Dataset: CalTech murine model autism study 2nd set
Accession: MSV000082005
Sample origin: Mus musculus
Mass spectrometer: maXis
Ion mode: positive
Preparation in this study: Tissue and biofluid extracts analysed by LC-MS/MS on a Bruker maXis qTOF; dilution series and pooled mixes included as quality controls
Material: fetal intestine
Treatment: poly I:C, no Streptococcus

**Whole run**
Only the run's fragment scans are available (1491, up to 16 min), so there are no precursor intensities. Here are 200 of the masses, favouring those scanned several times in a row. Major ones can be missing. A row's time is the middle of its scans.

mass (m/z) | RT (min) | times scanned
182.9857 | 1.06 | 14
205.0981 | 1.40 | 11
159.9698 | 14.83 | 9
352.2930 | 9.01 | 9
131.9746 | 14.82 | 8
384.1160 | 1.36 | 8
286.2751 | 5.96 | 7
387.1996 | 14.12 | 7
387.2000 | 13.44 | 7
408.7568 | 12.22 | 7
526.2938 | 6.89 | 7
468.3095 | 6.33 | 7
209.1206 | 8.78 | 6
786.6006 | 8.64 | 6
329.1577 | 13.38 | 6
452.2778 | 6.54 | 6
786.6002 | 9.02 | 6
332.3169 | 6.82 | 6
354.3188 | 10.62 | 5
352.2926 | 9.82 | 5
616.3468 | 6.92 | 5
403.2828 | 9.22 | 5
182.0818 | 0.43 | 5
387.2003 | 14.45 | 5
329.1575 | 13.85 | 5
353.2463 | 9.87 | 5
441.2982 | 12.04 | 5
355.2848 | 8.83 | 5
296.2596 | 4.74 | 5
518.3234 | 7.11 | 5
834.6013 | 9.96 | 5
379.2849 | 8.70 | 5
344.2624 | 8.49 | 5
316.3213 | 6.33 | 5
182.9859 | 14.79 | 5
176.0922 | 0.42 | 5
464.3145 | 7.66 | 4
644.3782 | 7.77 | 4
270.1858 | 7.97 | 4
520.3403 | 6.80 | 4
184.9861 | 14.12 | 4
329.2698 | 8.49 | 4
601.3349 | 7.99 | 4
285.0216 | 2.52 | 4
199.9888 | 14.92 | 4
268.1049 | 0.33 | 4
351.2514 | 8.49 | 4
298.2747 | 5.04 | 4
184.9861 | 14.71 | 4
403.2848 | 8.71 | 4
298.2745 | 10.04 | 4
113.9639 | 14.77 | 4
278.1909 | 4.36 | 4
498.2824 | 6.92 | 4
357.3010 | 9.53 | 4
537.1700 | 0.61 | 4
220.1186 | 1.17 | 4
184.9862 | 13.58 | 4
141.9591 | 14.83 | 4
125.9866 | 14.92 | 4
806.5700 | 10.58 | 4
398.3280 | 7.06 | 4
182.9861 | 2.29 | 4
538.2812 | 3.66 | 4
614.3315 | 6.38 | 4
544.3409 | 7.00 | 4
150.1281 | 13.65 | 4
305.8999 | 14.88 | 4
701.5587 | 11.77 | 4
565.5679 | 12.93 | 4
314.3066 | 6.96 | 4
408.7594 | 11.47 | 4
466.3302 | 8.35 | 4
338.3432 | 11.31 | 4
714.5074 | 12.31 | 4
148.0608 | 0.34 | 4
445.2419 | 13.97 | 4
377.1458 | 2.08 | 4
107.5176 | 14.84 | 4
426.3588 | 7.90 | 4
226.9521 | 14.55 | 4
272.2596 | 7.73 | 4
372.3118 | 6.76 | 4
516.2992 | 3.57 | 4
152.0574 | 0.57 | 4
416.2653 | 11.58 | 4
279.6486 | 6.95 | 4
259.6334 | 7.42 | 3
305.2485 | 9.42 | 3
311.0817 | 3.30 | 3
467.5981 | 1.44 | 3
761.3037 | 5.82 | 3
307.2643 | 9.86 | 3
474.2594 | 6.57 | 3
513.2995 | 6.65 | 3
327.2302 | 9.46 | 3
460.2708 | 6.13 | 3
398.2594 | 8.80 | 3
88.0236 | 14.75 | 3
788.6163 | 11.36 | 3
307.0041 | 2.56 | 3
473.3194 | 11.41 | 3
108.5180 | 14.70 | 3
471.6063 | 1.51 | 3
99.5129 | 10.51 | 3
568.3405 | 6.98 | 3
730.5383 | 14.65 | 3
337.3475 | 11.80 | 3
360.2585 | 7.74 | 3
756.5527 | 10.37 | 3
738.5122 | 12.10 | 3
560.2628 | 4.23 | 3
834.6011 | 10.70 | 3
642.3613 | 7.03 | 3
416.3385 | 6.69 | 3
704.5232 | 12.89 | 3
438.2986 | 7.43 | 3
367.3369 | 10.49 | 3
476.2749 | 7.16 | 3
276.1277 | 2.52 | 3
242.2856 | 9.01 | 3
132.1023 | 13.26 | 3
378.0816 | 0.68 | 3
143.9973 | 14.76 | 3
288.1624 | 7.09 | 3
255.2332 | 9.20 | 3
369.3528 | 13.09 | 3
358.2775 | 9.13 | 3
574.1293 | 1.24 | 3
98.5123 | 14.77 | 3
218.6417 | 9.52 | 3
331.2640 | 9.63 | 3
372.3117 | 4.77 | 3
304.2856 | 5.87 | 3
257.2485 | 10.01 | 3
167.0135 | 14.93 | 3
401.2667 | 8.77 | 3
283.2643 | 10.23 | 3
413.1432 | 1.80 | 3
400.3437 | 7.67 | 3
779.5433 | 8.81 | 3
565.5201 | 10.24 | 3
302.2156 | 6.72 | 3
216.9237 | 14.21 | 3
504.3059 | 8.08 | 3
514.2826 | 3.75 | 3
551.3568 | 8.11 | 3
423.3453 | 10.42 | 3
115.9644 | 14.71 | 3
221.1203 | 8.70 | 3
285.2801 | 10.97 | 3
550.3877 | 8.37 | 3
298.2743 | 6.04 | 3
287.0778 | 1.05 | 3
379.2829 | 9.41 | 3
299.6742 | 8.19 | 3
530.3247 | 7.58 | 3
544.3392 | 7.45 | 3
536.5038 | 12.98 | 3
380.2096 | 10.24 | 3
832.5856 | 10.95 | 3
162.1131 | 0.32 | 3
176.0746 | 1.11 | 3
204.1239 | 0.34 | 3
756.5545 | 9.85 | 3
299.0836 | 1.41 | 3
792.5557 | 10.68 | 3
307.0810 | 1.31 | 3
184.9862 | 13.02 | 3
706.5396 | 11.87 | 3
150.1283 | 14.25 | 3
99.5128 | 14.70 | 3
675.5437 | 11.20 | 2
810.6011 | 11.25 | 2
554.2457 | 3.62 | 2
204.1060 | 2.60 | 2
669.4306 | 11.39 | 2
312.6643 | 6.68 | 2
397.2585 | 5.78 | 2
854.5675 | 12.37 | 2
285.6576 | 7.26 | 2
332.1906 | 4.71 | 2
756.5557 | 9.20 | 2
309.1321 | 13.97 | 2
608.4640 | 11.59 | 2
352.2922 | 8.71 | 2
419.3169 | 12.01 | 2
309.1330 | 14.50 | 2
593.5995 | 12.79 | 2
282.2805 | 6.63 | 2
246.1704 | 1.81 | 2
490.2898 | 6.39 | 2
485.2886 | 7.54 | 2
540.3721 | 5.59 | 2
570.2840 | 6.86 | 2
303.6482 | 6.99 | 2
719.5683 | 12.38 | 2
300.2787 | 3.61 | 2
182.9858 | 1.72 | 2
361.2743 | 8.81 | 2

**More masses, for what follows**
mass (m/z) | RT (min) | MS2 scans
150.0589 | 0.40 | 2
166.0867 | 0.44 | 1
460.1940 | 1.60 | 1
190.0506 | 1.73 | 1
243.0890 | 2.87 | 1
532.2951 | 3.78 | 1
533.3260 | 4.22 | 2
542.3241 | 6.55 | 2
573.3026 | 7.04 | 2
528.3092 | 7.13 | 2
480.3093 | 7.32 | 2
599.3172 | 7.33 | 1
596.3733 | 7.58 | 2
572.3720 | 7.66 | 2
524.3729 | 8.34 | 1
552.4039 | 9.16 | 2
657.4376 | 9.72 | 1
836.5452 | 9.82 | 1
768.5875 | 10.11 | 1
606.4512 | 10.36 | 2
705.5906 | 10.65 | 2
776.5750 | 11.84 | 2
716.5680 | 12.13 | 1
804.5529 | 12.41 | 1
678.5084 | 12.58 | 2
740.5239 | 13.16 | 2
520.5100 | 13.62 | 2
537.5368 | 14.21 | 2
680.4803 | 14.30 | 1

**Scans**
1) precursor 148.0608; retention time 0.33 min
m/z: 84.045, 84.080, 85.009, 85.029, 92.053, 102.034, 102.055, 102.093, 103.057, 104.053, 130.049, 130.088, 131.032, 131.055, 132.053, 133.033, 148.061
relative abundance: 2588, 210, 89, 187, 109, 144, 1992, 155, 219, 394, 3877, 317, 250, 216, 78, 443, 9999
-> Putatively glutamic acid (C5H9NO4, [M+H]+): OC(=O)CCC(N)C(=O)O. (Carboxylic acids and derivatives).
Peaks: 84.045: C4H6NO+ loss of CH2O2 + H2O; 85.029: C4H5O2+ loss of CH5NO2; 102.055: C4H8NO2+ loss of CH2O2; 130.049: C5H8NO3+ loss of H2O; 148.061: C5H10NO4+ precursor

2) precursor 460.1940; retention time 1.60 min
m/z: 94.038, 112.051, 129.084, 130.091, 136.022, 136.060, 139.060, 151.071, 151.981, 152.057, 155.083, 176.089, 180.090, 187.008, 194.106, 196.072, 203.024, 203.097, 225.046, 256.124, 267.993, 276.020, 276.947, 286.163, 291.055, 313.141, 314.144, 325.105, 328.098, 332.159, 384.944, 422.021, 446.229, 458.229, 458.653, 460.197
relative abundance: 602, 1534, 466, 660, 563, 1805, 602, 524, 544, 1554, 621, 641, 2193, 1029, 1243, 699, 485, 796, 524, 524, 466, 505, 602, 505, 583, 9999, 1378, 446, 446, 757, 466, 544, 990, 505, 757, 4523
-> [M+H]+ of C20H25N7O6; best candidate, uncertain: 5-methyltetrahydrofolic acid, CN1c2c(nc(N)[nH]c2=O)NCC1CNc1ccc(C(=O)NC(CCC(=O)O)C(=O)O)cc1. Class: Pteridines and derivatives.
Peaks: 112.051: C4H6N3O+; 136.060: C4H10NO4+; 139.060: C4H11O5+; 151.071: C4H11N2O4+; 152.057: C5H6N5O+; 180.090: C9H12N2O2+•; 194.106: C10H14N2O2+•; 196.072: C8H10N3O3+; 256.124: C6H18N5O6+; 286.163: C10H20N7O3+; 325.105: C15H13N6O3+; 460.197: C20H26N7O6+ precursor
Possible structures for C20H25N7O6 [M+H]+ (probability): 5-methyltetrahydrofolic acid, CN1c2c(nc(N)[nH]c2=O)NCC1CNc1ccc(C(=O)NC(CCC(=O)O)C(=O)O)cc1, p=56%; Nc1nc2c(c(=O)[nH]1)NC(CCNc1ccc(C(=O)NC(CCC(=O)O)C(=O)O)cc1)CN2, p=13%; something else, p=31%

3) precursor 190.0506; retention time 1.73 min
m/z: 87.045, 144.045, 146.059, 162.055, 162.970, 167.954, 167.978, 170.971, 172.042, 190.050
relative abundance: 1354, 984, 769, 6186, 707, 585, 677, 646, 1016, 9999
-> [M+H]+ of C10H7NO3; a weak lead is Kynurenic acid, O=C(O)c1cc(=O)c2ccccc2[nH]1 or something close to it.
Peaks: 144.045: C9H6NO+ loss of CH2O2; 146.059: C9H8NO+ loss of CO2; 162.055: C9H8NO2+ loss of CO; 190.050: C10H8NO3+ precursor
Possible structures for C10H7NO3 [M+H]+ (probability): Kynurenic acid, O=C(O)c1cc(=O)c2ccccc2[nH]1, p=33%; 8-hydroxy-2-quinolinecarboxylic acid, O=C(O)c1ccc2cccc(O)c2n1, p=11%; something else, p=56%

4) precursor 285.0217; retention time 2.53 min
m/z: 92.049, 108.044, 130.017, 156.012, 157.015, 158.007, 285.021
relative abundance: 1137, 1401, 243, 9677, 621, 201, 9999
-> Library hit: Sulfachloropyridazine; C10H9ClN4O2S; [M+H]+; c1cc(S(=O)(=O)Nc2ccc(Cl)nn2)ccc1N. The spectrum does not separate it from Sulfaclozine (Nc1ccc(S(=O)(=O)Nc2cncc(Cl)n2)cc1). (Benzenoids / Benzene and substituted derivatives).
Peaks: 92.049: C6H6N+; 108.044: C6H6NO+; 130.017: C4H5ClN3+; 156.012: C6H6NO2S+; 285.021: C10H10ClN4O2S+ precursor

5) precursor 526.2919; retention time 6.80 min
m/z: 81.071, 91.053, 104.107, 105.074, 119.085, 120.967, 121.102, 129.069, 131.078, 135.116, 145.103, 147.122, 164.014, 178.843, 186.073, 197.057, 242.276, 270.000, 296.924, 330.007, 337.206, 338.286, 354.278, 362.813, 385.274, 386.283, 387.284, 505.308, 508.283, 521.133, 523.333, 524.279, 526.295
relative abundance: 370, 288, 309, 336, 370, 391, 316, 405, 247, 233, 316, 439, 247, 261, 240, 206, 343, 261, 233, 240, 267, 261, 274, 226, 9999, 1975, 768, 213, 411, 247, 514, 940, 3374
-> LPE 22:6, C27H44NO7P, [M+H]+; lysophosphatidylethanolamine by its class-specific fragments. The chain is known only by its carbons and double bonds.
Peaks: 385.274: C25H37O3+; 386.283: C21H41NO3P+; 508.283: C27H43NO6P+ loss of H2O; 526.295: C27H45NO7P+ precursor

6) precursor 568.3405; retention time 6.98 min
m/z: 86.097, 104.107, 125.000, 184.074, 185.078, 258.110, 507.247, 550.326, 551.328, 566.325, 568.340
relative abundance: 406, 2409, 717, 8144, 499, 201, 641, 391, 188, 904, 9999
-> Lipid: LPC 22:6 (C30H50NO7P, [M+H]+). Double-bond position and branching are not determined.
Peaks: 86.097: C5H12N+; 104.107: C5H14NO+; 125.000: C2H6O4P+; 184.074: C5H15NO4P+; 568.340: C30H51NO7P+ precursor

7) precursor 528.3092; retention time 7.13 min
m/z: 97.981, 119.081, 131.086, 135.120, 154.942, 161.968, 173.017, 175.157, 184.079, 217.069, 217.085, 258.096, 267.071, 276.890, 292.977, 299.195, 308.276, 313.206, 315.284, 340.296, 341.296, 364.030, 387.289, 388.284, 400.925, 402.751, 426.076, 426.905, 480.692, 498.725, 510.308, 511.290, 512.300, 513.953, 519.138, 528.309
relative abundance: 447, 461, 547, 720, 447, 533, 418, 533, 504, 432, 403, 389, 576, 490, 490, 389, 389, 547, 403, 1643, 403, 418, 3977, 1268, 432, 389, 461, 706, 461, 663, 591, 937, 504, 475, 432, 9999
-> Level 3: LPE 22:5 | C27H46NO7P | [M+H]+. Double-bond position and branching are not determined.
Peaks: 131.086: C10H11+; 313.206: C20H27NO2+•; 387.289: C25H39O3+; 388.284: C24H38NO3+; 528.309: C27H47NO7P+ precursor

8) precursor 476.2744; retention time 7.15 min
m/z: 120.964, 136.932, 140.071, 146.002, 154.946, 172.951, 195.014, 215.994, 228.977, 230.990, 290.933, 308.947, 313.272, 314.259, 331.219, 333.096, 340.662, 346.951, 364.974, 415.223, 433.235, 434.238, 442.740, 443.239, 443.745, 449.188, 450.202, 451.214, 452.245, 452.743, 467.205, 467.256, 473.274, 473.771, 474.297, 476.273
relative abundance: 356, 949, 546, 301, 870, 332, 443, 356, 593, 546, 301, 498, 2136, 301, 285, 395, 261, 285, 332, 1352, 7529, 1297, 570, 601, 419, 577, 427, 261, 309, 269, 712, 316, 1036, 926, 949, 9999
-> Likely the lipid LPE 16:0 (C21H44NO7P, [M+Na]+).
Peaks: 140.071: C7H10NO2+; 313.272: C19H37O3+; 415.223: C19H37NaO6P+ loss of C2H7NO; 433.235: C19H39NaO7P+ loss of C2H5N; 476.273: C21H44NNaO7P+ precursor

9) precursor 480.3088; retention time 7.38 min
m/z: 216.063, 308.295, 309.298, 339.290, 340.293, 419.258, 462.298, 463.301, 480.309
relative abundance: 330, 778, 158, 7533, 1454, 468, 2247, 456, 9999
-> Fragments are those of a lysophosphatidylethanolamine. Mass fits LPE 18:1, C23H46NO7P, as [M+H]+.
Peaks: 216.063: C5H15NO6P+; 308.295: C20H38NO+; 339.290: C21H39O3+; 419.258: C21H40O6P+ loss of C2H7NO; 462.298: C23H45NO6P+ loss of H2O; 480.309: C23H47NO7P+ precursor

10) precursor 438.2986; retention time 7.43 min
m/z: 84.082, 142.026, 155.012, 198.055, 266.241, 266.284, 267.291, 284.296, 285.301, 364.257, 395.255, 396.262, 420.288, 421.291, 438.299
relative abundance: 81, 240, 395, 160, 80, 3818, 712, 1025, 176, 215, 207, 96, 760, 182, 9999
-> Level 3: C21H44NO6P | [M+H]+ | LPE O-16:1 or isomer. Double-bond position and branching are not determined.
Peaks: 142.026: C2H9NO4P+; 266.284: C18H36N+; 284.296: C18H38NO+; 420.288: C21H43NO5P+ loss of H2O; 438.299: C21H45NO6P+ precursor

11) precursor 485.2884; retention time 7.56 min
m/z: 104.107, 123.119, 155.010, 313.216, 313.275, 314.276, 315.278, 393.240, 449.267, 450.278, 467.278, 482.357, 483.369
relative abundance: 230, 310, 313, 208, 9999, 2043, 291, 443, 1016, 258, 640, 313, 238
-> [M+H]+ of LPG 16:0, C22H45O9P.
Peaks: 313.275: C19H37O3+; 393.240: C19H38O6P+ loss of C3H8O3; 449.267: C22H42O7P+ loss of 2 H2O; 467.278: C22H44O8P+ loss of H2O

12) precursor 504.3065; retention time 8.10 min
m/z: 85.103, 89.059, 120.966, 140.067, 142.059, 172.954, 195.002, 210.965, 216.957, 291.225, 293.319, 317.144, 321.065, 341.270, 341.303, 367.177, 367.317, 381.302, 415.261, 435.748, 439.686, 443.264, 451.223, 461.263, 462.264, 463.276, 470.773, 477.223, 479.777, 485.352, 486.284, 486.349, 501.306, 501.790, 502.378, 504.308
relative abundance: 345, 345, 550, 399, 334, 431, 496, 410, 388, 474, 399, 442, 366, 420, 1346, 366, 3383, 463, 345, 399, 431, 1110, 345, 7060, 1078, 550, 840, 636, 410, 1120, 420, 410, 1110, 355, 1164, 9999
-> Likely the lipid LPE 18:0 (C23H48NO7P, [M+Na]+).
Peaks: 89.059: C4H9O2+; 140.067: C5H11NNaO2+; 195.002: C3H9NaO6P+; 341.270: C20H37O4+; 367.317: C21H44NaO3+; 461.263: C21H43NaO7P+ loss of C2H5N; 504.308: C23H48NNaO7P+ precursor

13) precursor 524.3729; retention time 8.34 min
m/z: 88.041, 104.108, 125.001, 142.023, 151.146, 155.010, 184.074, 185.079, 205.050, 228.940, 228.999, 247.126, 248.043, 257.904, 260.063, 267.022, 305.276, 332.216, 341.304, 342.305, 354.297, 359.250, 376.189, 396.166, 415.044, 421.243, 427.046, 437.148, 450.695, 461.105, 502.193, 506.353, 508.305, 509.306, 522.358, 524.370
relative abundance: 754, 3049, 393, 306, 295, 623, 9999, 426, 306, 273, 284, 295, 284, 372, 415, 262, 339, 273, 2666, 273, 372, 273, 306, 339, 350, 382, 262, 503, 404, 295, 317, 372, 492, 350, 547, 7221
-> Level 3: LPC 18:0 | C26H54NO7P | [M+H]+. Branching and the place of the chain on the backbone are not determined.
Peaks: 104.108: C5H14NO+; 155.010: C3H8O5P+; 184.074: C5H15NO4P+; 341.304: C21H41O3+; 524.370: C26H55NO7P+ precursor

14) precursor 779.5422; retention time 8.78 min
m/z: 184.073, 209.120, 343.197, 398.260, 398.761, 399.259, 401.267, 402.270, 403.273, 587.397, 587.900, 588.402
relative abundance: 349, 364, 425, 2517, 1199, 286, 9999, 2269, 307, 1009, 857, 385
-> Tentatively the lipid MG 20:4 (C23H38O4, [2M+Na]+). Another ion of the same compound would help confirm this.
Peaks: 587.397: C35H55O7+

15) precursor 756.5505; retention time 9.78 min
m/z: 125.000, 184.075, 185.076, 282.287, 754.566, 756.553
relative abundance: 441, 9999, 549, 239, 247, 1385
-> Level 3: PC 34:3 | C42H78NO8P | [M+H]+. Sum composition; the individual chains are not resolved.
Peaks: 125.000: C2H6O4P+; 184.075: C5H15NO4P+; 756.553: C42H79NO8P+ precursor

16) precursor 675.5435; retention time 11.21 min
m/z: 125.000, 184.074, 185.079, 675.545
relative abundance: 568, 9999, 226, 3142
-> Lipid: SM 32:1;O2 (C37H75N2O6P, [M+H]+). Sum composition; the individual chains are not resolved.
Peaks: 125.000: C2H6O4P+; 184.074: C5H15NO4P+; 675.545: C37H76N2O6P+ precursor

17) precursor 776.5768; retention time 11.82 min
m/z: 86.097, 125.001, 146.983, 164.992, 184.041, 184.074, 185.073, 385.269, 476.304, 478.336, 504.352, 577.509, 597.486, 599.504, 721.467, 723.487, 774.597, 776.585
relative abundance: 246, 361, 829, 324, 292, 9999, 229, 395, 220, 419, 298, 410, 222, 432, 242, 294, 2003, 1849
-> Tentatively the lipid PC 34:1;O (C42H82NO9P, [M+H]+).
Peaks: 184.074: C5H15NO4P+; 599.504: C39H67O4+; 776.585: C42H83NO9P+ precursor

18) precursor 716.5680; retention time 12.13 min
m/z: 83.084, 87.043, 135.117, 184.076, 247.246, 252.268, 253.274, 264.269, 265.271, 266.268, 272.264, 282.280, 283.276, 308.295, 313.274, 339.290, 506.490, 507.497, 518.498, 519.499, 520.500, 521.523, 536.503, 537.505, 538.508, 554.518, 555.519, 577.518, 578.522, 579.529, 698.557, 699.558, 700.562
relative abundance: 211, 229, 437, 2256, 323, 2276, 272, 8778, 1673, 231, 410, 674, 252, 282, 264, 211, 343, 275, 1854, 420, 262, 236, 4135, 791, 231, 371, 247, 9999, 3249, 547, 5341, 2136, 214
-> Likely the lipid HexCer 34:1;O3 (C40H77NO9, [M+H]+).
Peaks: 135.117: C10H15+; 184.076: C12H10NO+; 252.268: C17H34N+; 264.269: C18H34N+; 282.280: C18H36NO+; 536.503: C34H66NO3+; 577.518: C37H69O4+; 698.557: C40H76NO8+ loss of H2O

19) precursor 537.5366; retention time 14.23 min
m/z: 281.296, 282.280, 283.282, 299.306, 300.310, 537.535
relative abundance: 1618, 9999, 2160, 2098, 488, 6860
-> [M+H]+ of C34H68N2O2; a weak lead is N-[2-(hexadecanoylamino)ethyl]hexadecanamide, CCCCCCCCCCCCCCCC(=O)NCCNC(=O)CCCCCCCCCCCCCCC or something close to it. Class: Fatty Acyls.
Peaks: 281.296: C18H37N2+; 282.280: C18H36NO+; 299.306: C18H39N2O+; 537.535: C34H69N2O2+ precursor
Possible structures for C34H68N2O2 [M+H]+ (probability): N-[2-(hexadecanoylamino)ethyl]hexadecanamide, CCCCCCCCCCCCCCCC(=O)NCCNC(=O)CCCCCCCCCCCCCCC, p=40%; something else, p=60%

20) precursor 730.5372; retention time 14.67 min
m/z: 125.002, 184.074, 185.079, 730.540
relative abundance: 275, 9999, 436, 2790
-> phosphatidylcholine; PC 32:2; C40H76NO8P; [M+H]+. Only the total of carbons and double bonds is known.
Peaks: 184.074: C5H15NO4P+; 730.540: C40H77NO8P+ precursor

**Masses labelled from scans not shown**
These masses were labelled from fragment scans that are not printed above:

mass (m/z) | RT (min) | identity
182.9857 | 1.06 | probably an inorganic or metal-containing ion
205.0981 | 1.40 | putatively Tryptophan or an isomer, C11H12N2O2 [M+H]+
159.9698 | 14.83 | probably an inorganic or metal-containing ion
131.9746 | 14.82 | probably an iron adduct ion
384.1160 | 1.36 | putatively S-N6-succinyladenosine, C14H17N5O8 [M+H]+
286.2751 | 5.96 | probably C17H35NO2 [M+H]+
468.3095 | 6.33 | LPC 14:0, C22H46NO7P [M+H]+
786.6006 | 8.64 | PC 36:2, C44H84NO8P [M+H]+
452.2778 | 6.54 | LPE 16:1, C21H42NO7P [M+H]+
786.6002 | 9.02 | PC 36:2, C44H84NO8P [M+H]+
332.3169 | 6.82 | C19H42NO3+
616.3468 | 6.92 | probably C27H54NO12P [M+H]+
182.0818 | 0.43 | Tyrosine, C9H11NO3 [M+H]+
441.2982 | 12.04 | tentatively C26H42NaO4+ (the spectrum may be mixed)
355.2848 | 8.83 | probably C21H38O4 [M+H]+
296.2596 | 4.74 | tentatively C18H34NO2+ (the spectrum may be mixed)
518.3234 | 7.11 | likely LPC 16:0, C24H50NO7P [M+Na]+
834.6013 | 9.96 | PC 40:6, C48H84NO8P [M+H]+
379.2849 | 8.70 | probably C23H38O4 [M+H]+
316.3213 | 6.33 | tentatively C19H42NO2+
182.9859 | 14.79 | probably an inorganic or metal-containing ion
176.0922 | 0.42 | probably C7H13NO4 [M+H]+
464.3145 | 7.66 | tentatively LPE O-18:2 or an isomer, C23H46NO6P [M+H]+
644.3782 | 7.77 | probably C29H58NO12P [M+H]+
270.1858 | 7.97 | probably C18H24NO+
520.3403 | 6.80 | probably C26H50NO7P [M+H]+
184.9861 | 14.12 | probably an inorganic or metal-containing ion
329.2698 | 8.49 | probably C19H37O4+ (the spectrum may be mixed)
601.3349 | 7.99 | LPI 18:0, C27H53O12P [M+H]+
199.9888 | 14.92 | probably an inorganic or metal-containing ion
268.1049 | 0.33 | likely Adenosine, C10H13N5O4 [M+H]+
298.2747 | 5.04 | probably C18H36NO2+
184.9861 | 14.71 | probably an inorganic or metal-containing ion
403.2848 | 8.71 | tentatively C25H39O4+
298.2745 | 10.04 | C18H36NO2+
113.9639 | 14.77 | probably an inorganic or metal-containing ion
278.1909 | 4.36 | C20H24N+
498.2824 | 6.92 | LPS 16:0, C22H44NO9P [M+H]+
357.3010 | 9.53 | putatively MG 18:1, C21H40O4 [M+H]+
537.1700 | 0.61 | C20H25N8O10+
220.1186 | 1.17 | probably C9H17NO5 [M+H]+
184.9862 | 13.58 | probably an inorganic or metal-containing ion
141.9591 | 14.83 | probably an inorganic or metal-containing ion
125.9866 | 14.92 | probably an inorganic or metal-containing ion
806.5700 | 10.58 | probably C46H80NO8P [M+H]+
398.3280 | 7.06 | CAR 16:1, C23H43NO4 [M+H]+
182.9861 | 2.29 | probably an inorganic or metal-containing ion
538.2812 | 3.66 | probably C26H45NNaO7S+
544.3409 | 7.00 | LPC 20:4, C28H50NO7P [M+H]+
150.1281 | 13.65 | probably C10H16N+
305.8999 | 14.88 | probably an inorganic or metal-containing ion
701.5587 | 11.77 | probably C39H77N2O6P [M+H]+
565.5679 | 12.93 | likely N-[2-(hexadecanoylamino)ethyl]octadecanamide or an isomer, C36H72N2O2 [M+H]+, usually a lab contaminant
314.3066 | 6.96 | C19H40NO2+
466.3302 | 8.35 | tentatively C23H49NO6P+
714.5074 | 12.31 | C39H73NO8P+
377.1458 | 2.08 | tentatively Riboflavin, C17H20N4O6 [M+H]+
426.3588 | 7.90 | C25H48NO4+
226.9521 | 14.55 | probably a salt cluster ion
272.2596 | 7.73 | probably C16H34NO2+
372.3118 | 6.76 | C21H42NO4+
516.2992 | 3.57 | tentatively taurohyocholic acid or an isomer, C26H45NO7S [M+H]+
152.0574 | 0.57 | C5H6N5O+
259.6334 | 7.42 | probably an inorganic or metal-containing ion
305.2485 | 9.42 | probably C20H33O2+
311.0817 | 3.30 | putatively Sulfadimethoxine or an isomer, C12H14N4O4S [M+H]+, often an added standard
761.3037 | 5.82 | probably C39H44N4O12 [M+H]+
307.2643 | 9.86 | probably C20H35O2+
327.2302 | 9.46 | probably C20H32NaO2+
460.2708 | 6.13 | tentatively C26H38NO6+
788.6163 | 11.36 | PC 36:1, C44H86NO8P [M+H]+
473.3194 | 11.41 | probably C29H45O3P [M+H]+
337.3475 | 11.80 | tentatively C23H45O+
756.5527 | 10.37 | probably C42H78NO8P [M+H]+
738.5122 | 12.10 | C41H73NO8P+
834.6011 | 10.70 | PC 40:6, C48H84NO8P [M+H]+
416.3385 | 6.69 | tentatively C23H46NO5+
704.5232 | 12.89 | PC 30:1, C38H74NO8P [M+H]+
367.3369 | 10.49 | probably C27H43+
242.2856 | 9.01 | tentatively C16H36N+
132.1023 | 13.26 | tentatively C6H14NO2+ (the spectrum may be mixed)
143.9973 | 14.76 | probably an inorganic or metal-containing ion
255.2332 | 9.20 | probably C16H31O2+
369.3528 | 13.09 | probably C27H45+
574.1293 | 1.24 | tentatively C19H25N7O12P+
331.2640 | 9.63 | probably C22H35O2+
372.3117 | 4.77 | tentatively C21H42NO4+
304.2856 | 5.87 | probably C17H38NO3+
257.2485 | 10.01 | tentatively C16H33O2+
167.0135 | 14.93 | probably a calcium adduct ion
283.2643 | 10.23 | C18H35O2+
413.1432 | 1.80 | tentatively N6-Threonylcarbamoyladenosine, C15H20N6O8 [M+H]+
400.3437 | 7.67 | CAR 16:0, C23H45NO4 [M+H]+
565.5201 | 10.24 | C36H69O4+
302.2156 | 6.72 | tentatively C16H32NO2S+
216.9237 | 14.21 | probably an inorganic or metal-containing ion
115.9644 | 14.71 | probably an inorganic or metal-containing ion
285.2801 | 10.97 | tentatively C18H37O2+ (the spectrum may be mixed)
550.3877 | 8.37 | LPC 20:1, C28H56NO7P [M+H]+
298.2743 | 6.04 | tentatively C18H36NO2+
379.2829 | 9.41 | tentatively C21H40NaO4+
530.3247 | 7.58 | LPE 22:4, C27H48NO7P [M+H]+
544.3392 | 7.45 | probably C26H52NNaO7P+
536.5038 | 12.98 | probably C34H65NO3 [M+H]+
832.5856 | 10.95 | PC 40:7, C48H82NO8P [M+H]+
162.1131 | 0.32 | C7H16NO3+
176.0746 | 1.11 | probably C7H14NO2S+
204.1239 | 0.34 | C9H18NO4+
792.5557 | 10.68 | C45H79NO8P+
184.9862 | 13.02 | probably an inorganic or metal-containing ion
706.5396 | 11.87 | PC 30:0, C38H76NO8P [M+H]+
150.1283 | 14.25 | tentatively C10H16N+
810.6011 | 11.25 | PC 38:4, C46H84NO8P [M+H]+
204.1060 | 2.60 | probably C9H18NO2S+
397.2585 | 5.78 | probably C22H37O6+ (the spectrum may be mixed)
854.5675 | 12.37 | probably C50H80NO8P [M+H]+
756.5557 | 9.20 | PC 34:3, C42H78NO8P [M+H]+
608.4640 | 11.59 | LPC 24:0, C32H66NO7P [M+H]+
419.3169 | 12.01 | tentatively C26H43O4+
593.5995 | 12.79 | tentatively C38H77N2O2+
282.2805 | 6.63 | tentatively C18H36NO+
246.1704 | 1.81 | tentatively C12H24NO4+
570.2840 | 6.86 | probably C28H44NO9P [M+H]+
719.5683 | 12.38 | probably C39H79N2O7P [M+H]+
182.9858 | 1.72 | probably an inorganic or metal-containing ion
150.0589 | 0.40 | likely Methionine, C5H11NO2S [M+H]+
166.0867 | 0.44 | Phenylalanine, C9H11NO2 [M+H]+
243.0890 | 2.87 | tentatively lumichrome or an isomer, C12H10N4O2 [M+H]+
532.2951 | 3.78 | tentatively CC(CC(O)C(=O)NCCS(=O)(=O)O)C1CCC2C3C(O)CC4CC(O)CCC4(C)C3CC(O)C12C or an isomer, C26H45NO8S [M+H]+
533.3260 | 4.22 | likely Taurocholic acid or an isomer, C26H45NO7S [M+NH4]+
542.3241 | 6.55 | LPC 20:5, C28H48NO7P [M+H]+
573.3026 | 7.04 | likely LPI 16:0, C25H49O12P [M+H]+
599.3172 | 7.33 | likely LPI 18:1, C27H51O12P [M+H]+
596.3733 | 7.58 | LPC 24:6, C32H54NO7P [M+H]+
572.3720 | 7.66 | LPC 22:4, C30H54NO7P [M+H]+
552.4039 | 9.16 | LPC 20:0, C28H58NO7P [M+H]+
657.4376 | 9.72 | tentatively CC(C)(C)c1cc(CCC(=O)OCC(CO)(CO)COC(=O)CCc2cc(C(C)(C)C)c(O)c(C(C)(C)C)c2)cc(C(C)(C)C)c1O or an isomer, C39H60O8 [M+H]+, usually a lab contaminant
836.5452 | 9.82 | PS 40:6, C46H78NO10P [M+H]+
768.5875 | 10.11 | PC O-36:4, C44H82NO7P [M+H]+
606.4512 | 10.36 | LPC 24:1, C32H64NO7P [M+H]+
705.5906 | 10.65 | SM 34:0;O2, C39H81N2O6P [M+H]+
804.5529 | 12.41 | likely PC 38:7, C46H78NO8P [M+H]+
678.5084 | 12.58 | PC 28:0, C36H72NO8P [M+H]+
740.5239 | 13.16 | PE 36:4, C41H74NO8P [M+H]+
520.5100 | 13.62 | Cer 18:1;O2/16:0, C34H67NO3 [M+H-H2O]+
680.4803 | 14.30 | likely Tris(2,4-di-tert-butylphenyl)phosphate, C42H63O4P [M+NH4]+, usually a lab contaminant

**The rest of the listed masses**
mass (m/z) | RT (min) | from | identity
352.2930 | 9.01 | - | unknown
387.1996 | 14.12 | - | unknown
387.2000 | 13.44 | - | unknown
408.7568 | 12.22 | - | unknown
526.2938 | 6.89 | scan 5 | LPE 22:6, C27H44NO7P [M+H]+
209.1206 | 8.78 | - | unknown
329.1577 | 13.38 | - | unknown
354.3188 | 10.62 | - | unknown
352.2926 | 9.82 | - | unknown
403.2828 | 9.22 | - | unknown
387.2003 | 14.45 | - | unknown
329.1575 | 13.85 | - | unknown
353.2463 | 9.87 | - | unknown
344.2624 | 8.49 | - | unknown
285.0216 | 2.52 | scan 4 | putatively Sulfachloropyridazine or an isomer, C10H9ClN4O2S [M+H]+, often an added standard
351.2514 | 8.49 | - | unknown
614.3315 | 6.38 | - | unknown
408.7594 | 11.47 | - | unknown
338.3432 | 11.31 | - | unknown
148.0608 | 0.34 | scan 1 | putatively glutamic acid, C5H9NO4 [M+H]+
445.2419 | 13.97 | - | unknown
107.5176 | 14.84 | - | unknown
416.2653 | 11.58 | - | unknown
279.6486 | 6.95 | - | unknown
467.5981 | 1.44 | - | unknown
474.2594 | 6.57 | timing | probably [M+Na]+ of the molecule that gives 452.2778 (LPE 16:1)
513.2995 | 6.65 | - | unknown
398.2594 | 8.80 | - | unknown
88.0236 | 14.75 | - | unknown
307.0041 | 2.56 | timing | probably [M+Na]+ of the molecule that gives 285.0216 (putatively Sulfachloropyridazine or an isomer), often an added standard
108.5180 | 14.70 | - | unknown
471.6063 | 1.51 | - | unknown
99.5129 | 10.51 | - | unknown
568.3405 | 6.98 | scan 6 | LPC 22:6, C30H50NO7P [M+H]+
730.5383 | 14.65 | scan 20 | PC 32:2, C40H76NO8P [M+H]+
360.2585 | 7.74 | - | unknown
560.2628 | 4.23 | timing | probably [M+2Na-H]+ of the molecule that gives 533.3260 (likely Taurocholic acid or an isomer)
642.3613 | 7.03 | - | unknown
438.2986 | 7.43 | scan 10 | tentatively LPE O-16:1 or an isomer, C21H44NO6P [M+H]+
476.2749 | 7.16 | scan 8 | likely LPE 16:0, C21H44NO7P [M+Na]+
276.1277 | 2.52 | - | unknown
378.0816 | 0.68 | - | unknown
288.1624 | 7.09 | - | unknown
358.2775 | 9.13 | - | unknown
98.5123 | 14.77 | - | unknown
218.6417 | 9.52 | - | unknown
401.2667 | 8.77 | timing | probably [M+Na]+ of the molecule that gives 779.5433 (tentatively MG 20:4)
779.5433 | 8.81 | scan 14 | tentatively MG 20:4, C23H38O4 [2M+Na]+
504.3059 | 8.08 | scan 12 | likely LPE 18:0, C23H48NO7P [M+Na]+
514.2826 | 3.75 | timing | probably [M+H-H2O]+ of the molecule that gives 532.2951 (C26H45NO8S)
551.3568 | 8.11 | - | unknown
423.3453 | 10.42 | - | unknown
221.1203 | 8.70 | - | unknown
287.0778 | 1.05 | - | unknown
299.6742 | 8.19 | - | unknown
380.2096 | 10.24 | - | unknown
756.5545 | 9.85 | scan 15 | PC 34:3, C42H78NO8P [M+H]+
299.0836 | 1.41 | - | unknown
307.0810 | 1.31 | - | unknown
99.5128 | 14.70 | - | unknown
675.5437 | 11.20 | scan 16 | SM 32:1;O2, C37H75N2O6P [M+H]+
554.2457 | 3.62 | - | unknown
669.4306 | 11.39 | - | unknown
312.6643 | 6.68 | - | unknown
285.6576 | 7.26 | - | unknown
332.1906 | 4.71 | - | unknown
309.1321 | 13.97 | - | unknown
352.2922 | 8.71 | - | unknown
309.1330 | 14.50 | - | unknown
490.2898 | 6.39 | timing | probably [M+Na]+ of the molecule that gives 468.3095 (LPC 14:0)
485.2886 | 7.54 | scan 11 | LPG 16:0, C22H45O9P [M+H]+
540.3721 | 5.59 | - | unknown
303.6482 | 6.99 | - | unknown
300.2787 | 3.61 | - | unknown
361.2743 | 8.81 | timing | probably [M+H-H2O]+ of the molecule that gives 779.5433 (tentatively MG 20:4)
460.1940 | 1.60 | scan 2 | tentatively 5-methyltetrahydrofolic acid, C20H25N7O6 [M+H]+
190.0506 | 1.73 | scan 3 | tentatively Kynurenic acid or an isomer, C10H7NO3 [M+H]+
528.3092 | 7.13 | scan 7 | LPE 22:5, C27H46NO7P [M+H]+
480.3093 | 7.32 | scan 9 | LPE 18:1, C23H46NO7P [M+H]+
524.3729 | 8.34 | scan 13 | LPC 18:0, C26H54NO7P [M+H]+
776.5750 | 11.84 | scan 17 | tentatively PC 34:1;O, C42H82NO9P [M+H]+
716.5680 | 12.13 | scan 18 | likely HexCer 34:1;O3, C40H77NO9 [M+H]+
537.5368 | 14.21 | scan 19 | tentatively N-[2-(hexadecanoylamino)ethyl]hexadecanamide or an isomer, C34H68N2O2 [M+H]+, usually a lab contaminant

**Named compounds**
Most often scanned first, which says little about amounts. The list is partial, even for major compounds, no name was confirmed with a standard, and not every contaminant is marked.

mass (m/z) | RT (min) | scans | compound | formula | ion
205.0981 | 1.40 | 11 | putatively Tryptophan or an isomer | C11H12N2O2 | [M+H]+
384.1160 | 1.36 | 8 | putatively S-N6-succinyladenosine | C14H17N5O8 | [M+H]+
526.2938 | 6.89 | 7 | LPE 22:6 | C27H44NO7P | [M+H]+
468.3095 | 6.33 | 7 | LPC 14:0 | C22H46NO7P | [M+H]+
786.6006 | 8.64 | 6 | PC 36:2 | C44H84NO8P | [M+H]+
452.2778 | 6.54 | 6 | LPE 16:1 | C21H42NO7P | [M+H]+
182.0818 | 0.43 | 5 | Tyrosine | C9H11NO3 | [M+H]+
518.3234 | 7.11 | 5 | likely LPC 16:0 | C24H50NO7P | [M+Na]+
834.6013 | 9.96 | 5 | PC 40:6 | C48H84NO8P | [M+H]+
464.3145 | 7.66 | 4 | tentatively LPE O-18:2 or an isomer | C23H46NO6P | [M+H]+
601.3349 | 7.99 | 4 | LPI 18:0 | C27H53O12P | [M+H]+
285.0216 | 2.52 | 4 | putatively Sulfachloropyridazine or an isomer, often an added standard | C10H9ClN4O2S | [M+H]+
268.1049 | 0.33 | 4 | likely Adenosine | C10H13N5O4 | [M+H]+
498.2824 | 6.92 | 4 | LPS 16:0 | C22H44NO9P | [M+H]+
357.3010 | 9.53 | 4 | putatively MG 18:1 | C21H40O4 | [M+H]+
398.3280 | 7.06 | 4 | CAR 16:1 | C23H43NO4 | [M+H]+
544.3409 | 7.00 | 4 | LPC 20:4 | C28H50NO7P | [M+H]+
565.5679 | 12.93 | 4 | likely N-[2-(hexadecanoylamino)ethyl]octadecanamide or an isomer, usually a lab contaminant | C36H72N2O2 | [M+H]+
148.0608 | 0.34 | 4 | putatively glutamic acid | C5H9NO4 | [M+H]+
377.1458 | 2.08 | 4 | tentatively Riboflavin | C17H20N4O6 | [M+H]+
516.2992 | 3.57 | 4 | tentatively taurohyocholic acid or an isomer | C26H45NO7S | [M+H]+
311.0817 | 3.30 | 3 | putatively Sulfadimethoxine or an isomer, often an added standard | C12H14N4O4S | [M+H]+
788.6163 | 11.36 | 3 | PC 36:1 | C44H86NO8P | [M+H]+
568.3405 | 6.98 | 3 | LPC 22:6 | C30H50NO7P | [M+H]+
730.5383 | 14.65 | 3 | PC 32:2 | C40H76NO8P | [M+H]+
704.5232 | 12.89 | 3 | PC 30:1 | C38H74NO8P | [M+H]+
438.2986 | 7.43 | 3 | tentatively LPE O-16:1 or an isomer | C21H44NO6P | [M+H]+
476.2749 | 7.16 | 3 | likely LPE 16:0 | C21H44NO7P | [M+Na]+
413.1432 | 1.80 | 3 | tentatively N6-Threonylcarbamoyladenosine | C15H20N6O8 | [M+H]+
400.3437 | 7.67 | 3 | CAR 16:0 | C23H45NO4 | [M+H]+
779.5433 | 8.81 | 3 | tentatively MG 20:4 | C23H38O4 | [2M+Na]+
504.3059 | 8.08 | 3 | likely LPE 18:0 | C23H48NO7P | [M+Na]+
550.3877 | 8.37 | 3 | LPC 20:1 | C28H56NO7P | [M+H]+
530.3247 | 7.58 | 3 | LPE 22:4 | C27H48NO7P | [M+H]+
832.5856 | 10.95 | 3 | PC 40:7 | C48H82NO8P | [M+H]+
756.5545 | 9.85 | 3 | PC 34:3 | C42H78NO8P | [M+H]+
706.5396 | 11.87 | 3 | PC 30:0 | C38H76NO8P | [M+H]+
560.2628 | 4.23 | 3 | likely Taurocholic acid or an isomer | C26H45NO7S | probably [M+2Na-H]+
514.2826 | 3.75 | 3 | tentatively CC(CC(O)C(=O)NCCS(=O)(=O)O)C1CCC2C3C(O)CC4CC(O)CCC4(C)C3CC(O)C12C or an isomer | C26H45NO8S | probably [M+H-H2O]+
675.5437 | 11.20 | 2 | SM 32:1;O2 | C37H75N2O6P | [M+H]+
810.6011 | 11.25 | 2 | PC 38:4 | C46H84NO8P | [M+H]+
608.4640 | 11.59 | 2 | LPC 24:0 | C32H66NO7P | [M+H]+
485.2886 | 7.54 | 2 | LPG 16:0 | C22H45O9P | [M+H]+
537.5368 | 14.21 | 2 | tentatively N-[2-(hexadecanoylamino)ethyl]hexadecanamide or an isomer, usually a lab contaminant | C34H68N2O2 | [M+H]+
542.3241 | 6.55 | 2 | LPC 20:5 | C28H48NO7P | [M+H]+
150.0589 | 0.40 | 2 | likely Methionine | C5H11NO2S | [M+H]+
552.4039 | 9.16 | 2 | LPC 20:0 | C28H58NO7P | [M+H]+
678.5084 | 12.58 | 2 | PC 28:0 | C36H72NO8P | [M+H]+
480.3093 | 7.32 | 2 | LPE 18:1 | C23H46NO7P | [M+H]+
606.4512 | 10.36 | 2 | LPC 24:1 | C32H64NO7P | [M+H]+
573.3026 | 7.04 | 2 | likely LPI 16:0 | C25H49O12P | [M+H]+
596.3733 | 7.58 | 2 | LPC 24:6 | C32H54NO7P | [M+H]+
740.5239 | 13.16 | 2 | PE 36:4 | C41H74NO8P | [M+H]+
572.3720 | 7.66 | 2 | LPC 22:4 | C30H54NO7P | [M+H]+
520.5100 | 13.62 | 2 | Cer 18:1;O2/16:0 | C34H67NO3 | [M+H-H2O]+
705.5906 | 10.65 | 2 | SM 34:0;O2 | C39H81N2O6P | [M+H]+
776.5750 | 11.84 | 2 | tentatively PC 34:1;O | C42H82NO9P | [M+H]+
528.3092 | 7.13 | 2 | LPE 22:5 | C27H46NO7P | [M+H]+
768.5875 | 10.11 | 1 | PC O-36:4 | C44H82NO7P | [M+H]+
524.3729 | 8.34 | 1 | LPC 18:0 | C26H54NO7P | [M+H]+
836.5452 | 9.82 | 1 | PS 40:6 | C46H78NO10P | [M+H]+
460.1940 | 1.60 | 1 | tentatively 5-methyltetrahydrofolic acid | C20H25N7O6 | [M+H]+
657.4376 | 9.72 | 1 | tentatively CC(C)(C)c1cc(CCC(=O)OCC(CO)(CO)COC(=O)CCc2cc(C(C)(C)C)c(O)c(C(C)(C)C)c2)cc(C(C)(C)C)c1O or an isomer, usually a lab contaminant | C39H60O8 | [M+H]+
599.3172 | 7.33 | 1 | likely LPI 18:1 | C27H51O12P | [M+H]+
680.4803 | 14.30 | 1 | likely Tris(2,4-di-tert-butylphenyl)phosphate, usually a lab contaminant | C42H63O4P | [M+NH4]+
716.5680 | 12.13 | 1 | likely HexCer 34:1;O3 | C40H77NO9 | [M+H]+
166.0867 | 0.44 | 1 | Phenylalanine | C9H11NO2 | [M+H]+
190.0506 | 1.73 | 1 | tentatively Kynurenic acid or an isomer | C10H7NO3 | [M+H]+
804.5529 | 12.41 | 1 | likely PC 38:7 | C46H78NO8P | [M+H]+
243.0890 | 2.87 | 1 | tentatively lumichrome or an isomer | C12H10N4O2 | [M+H]+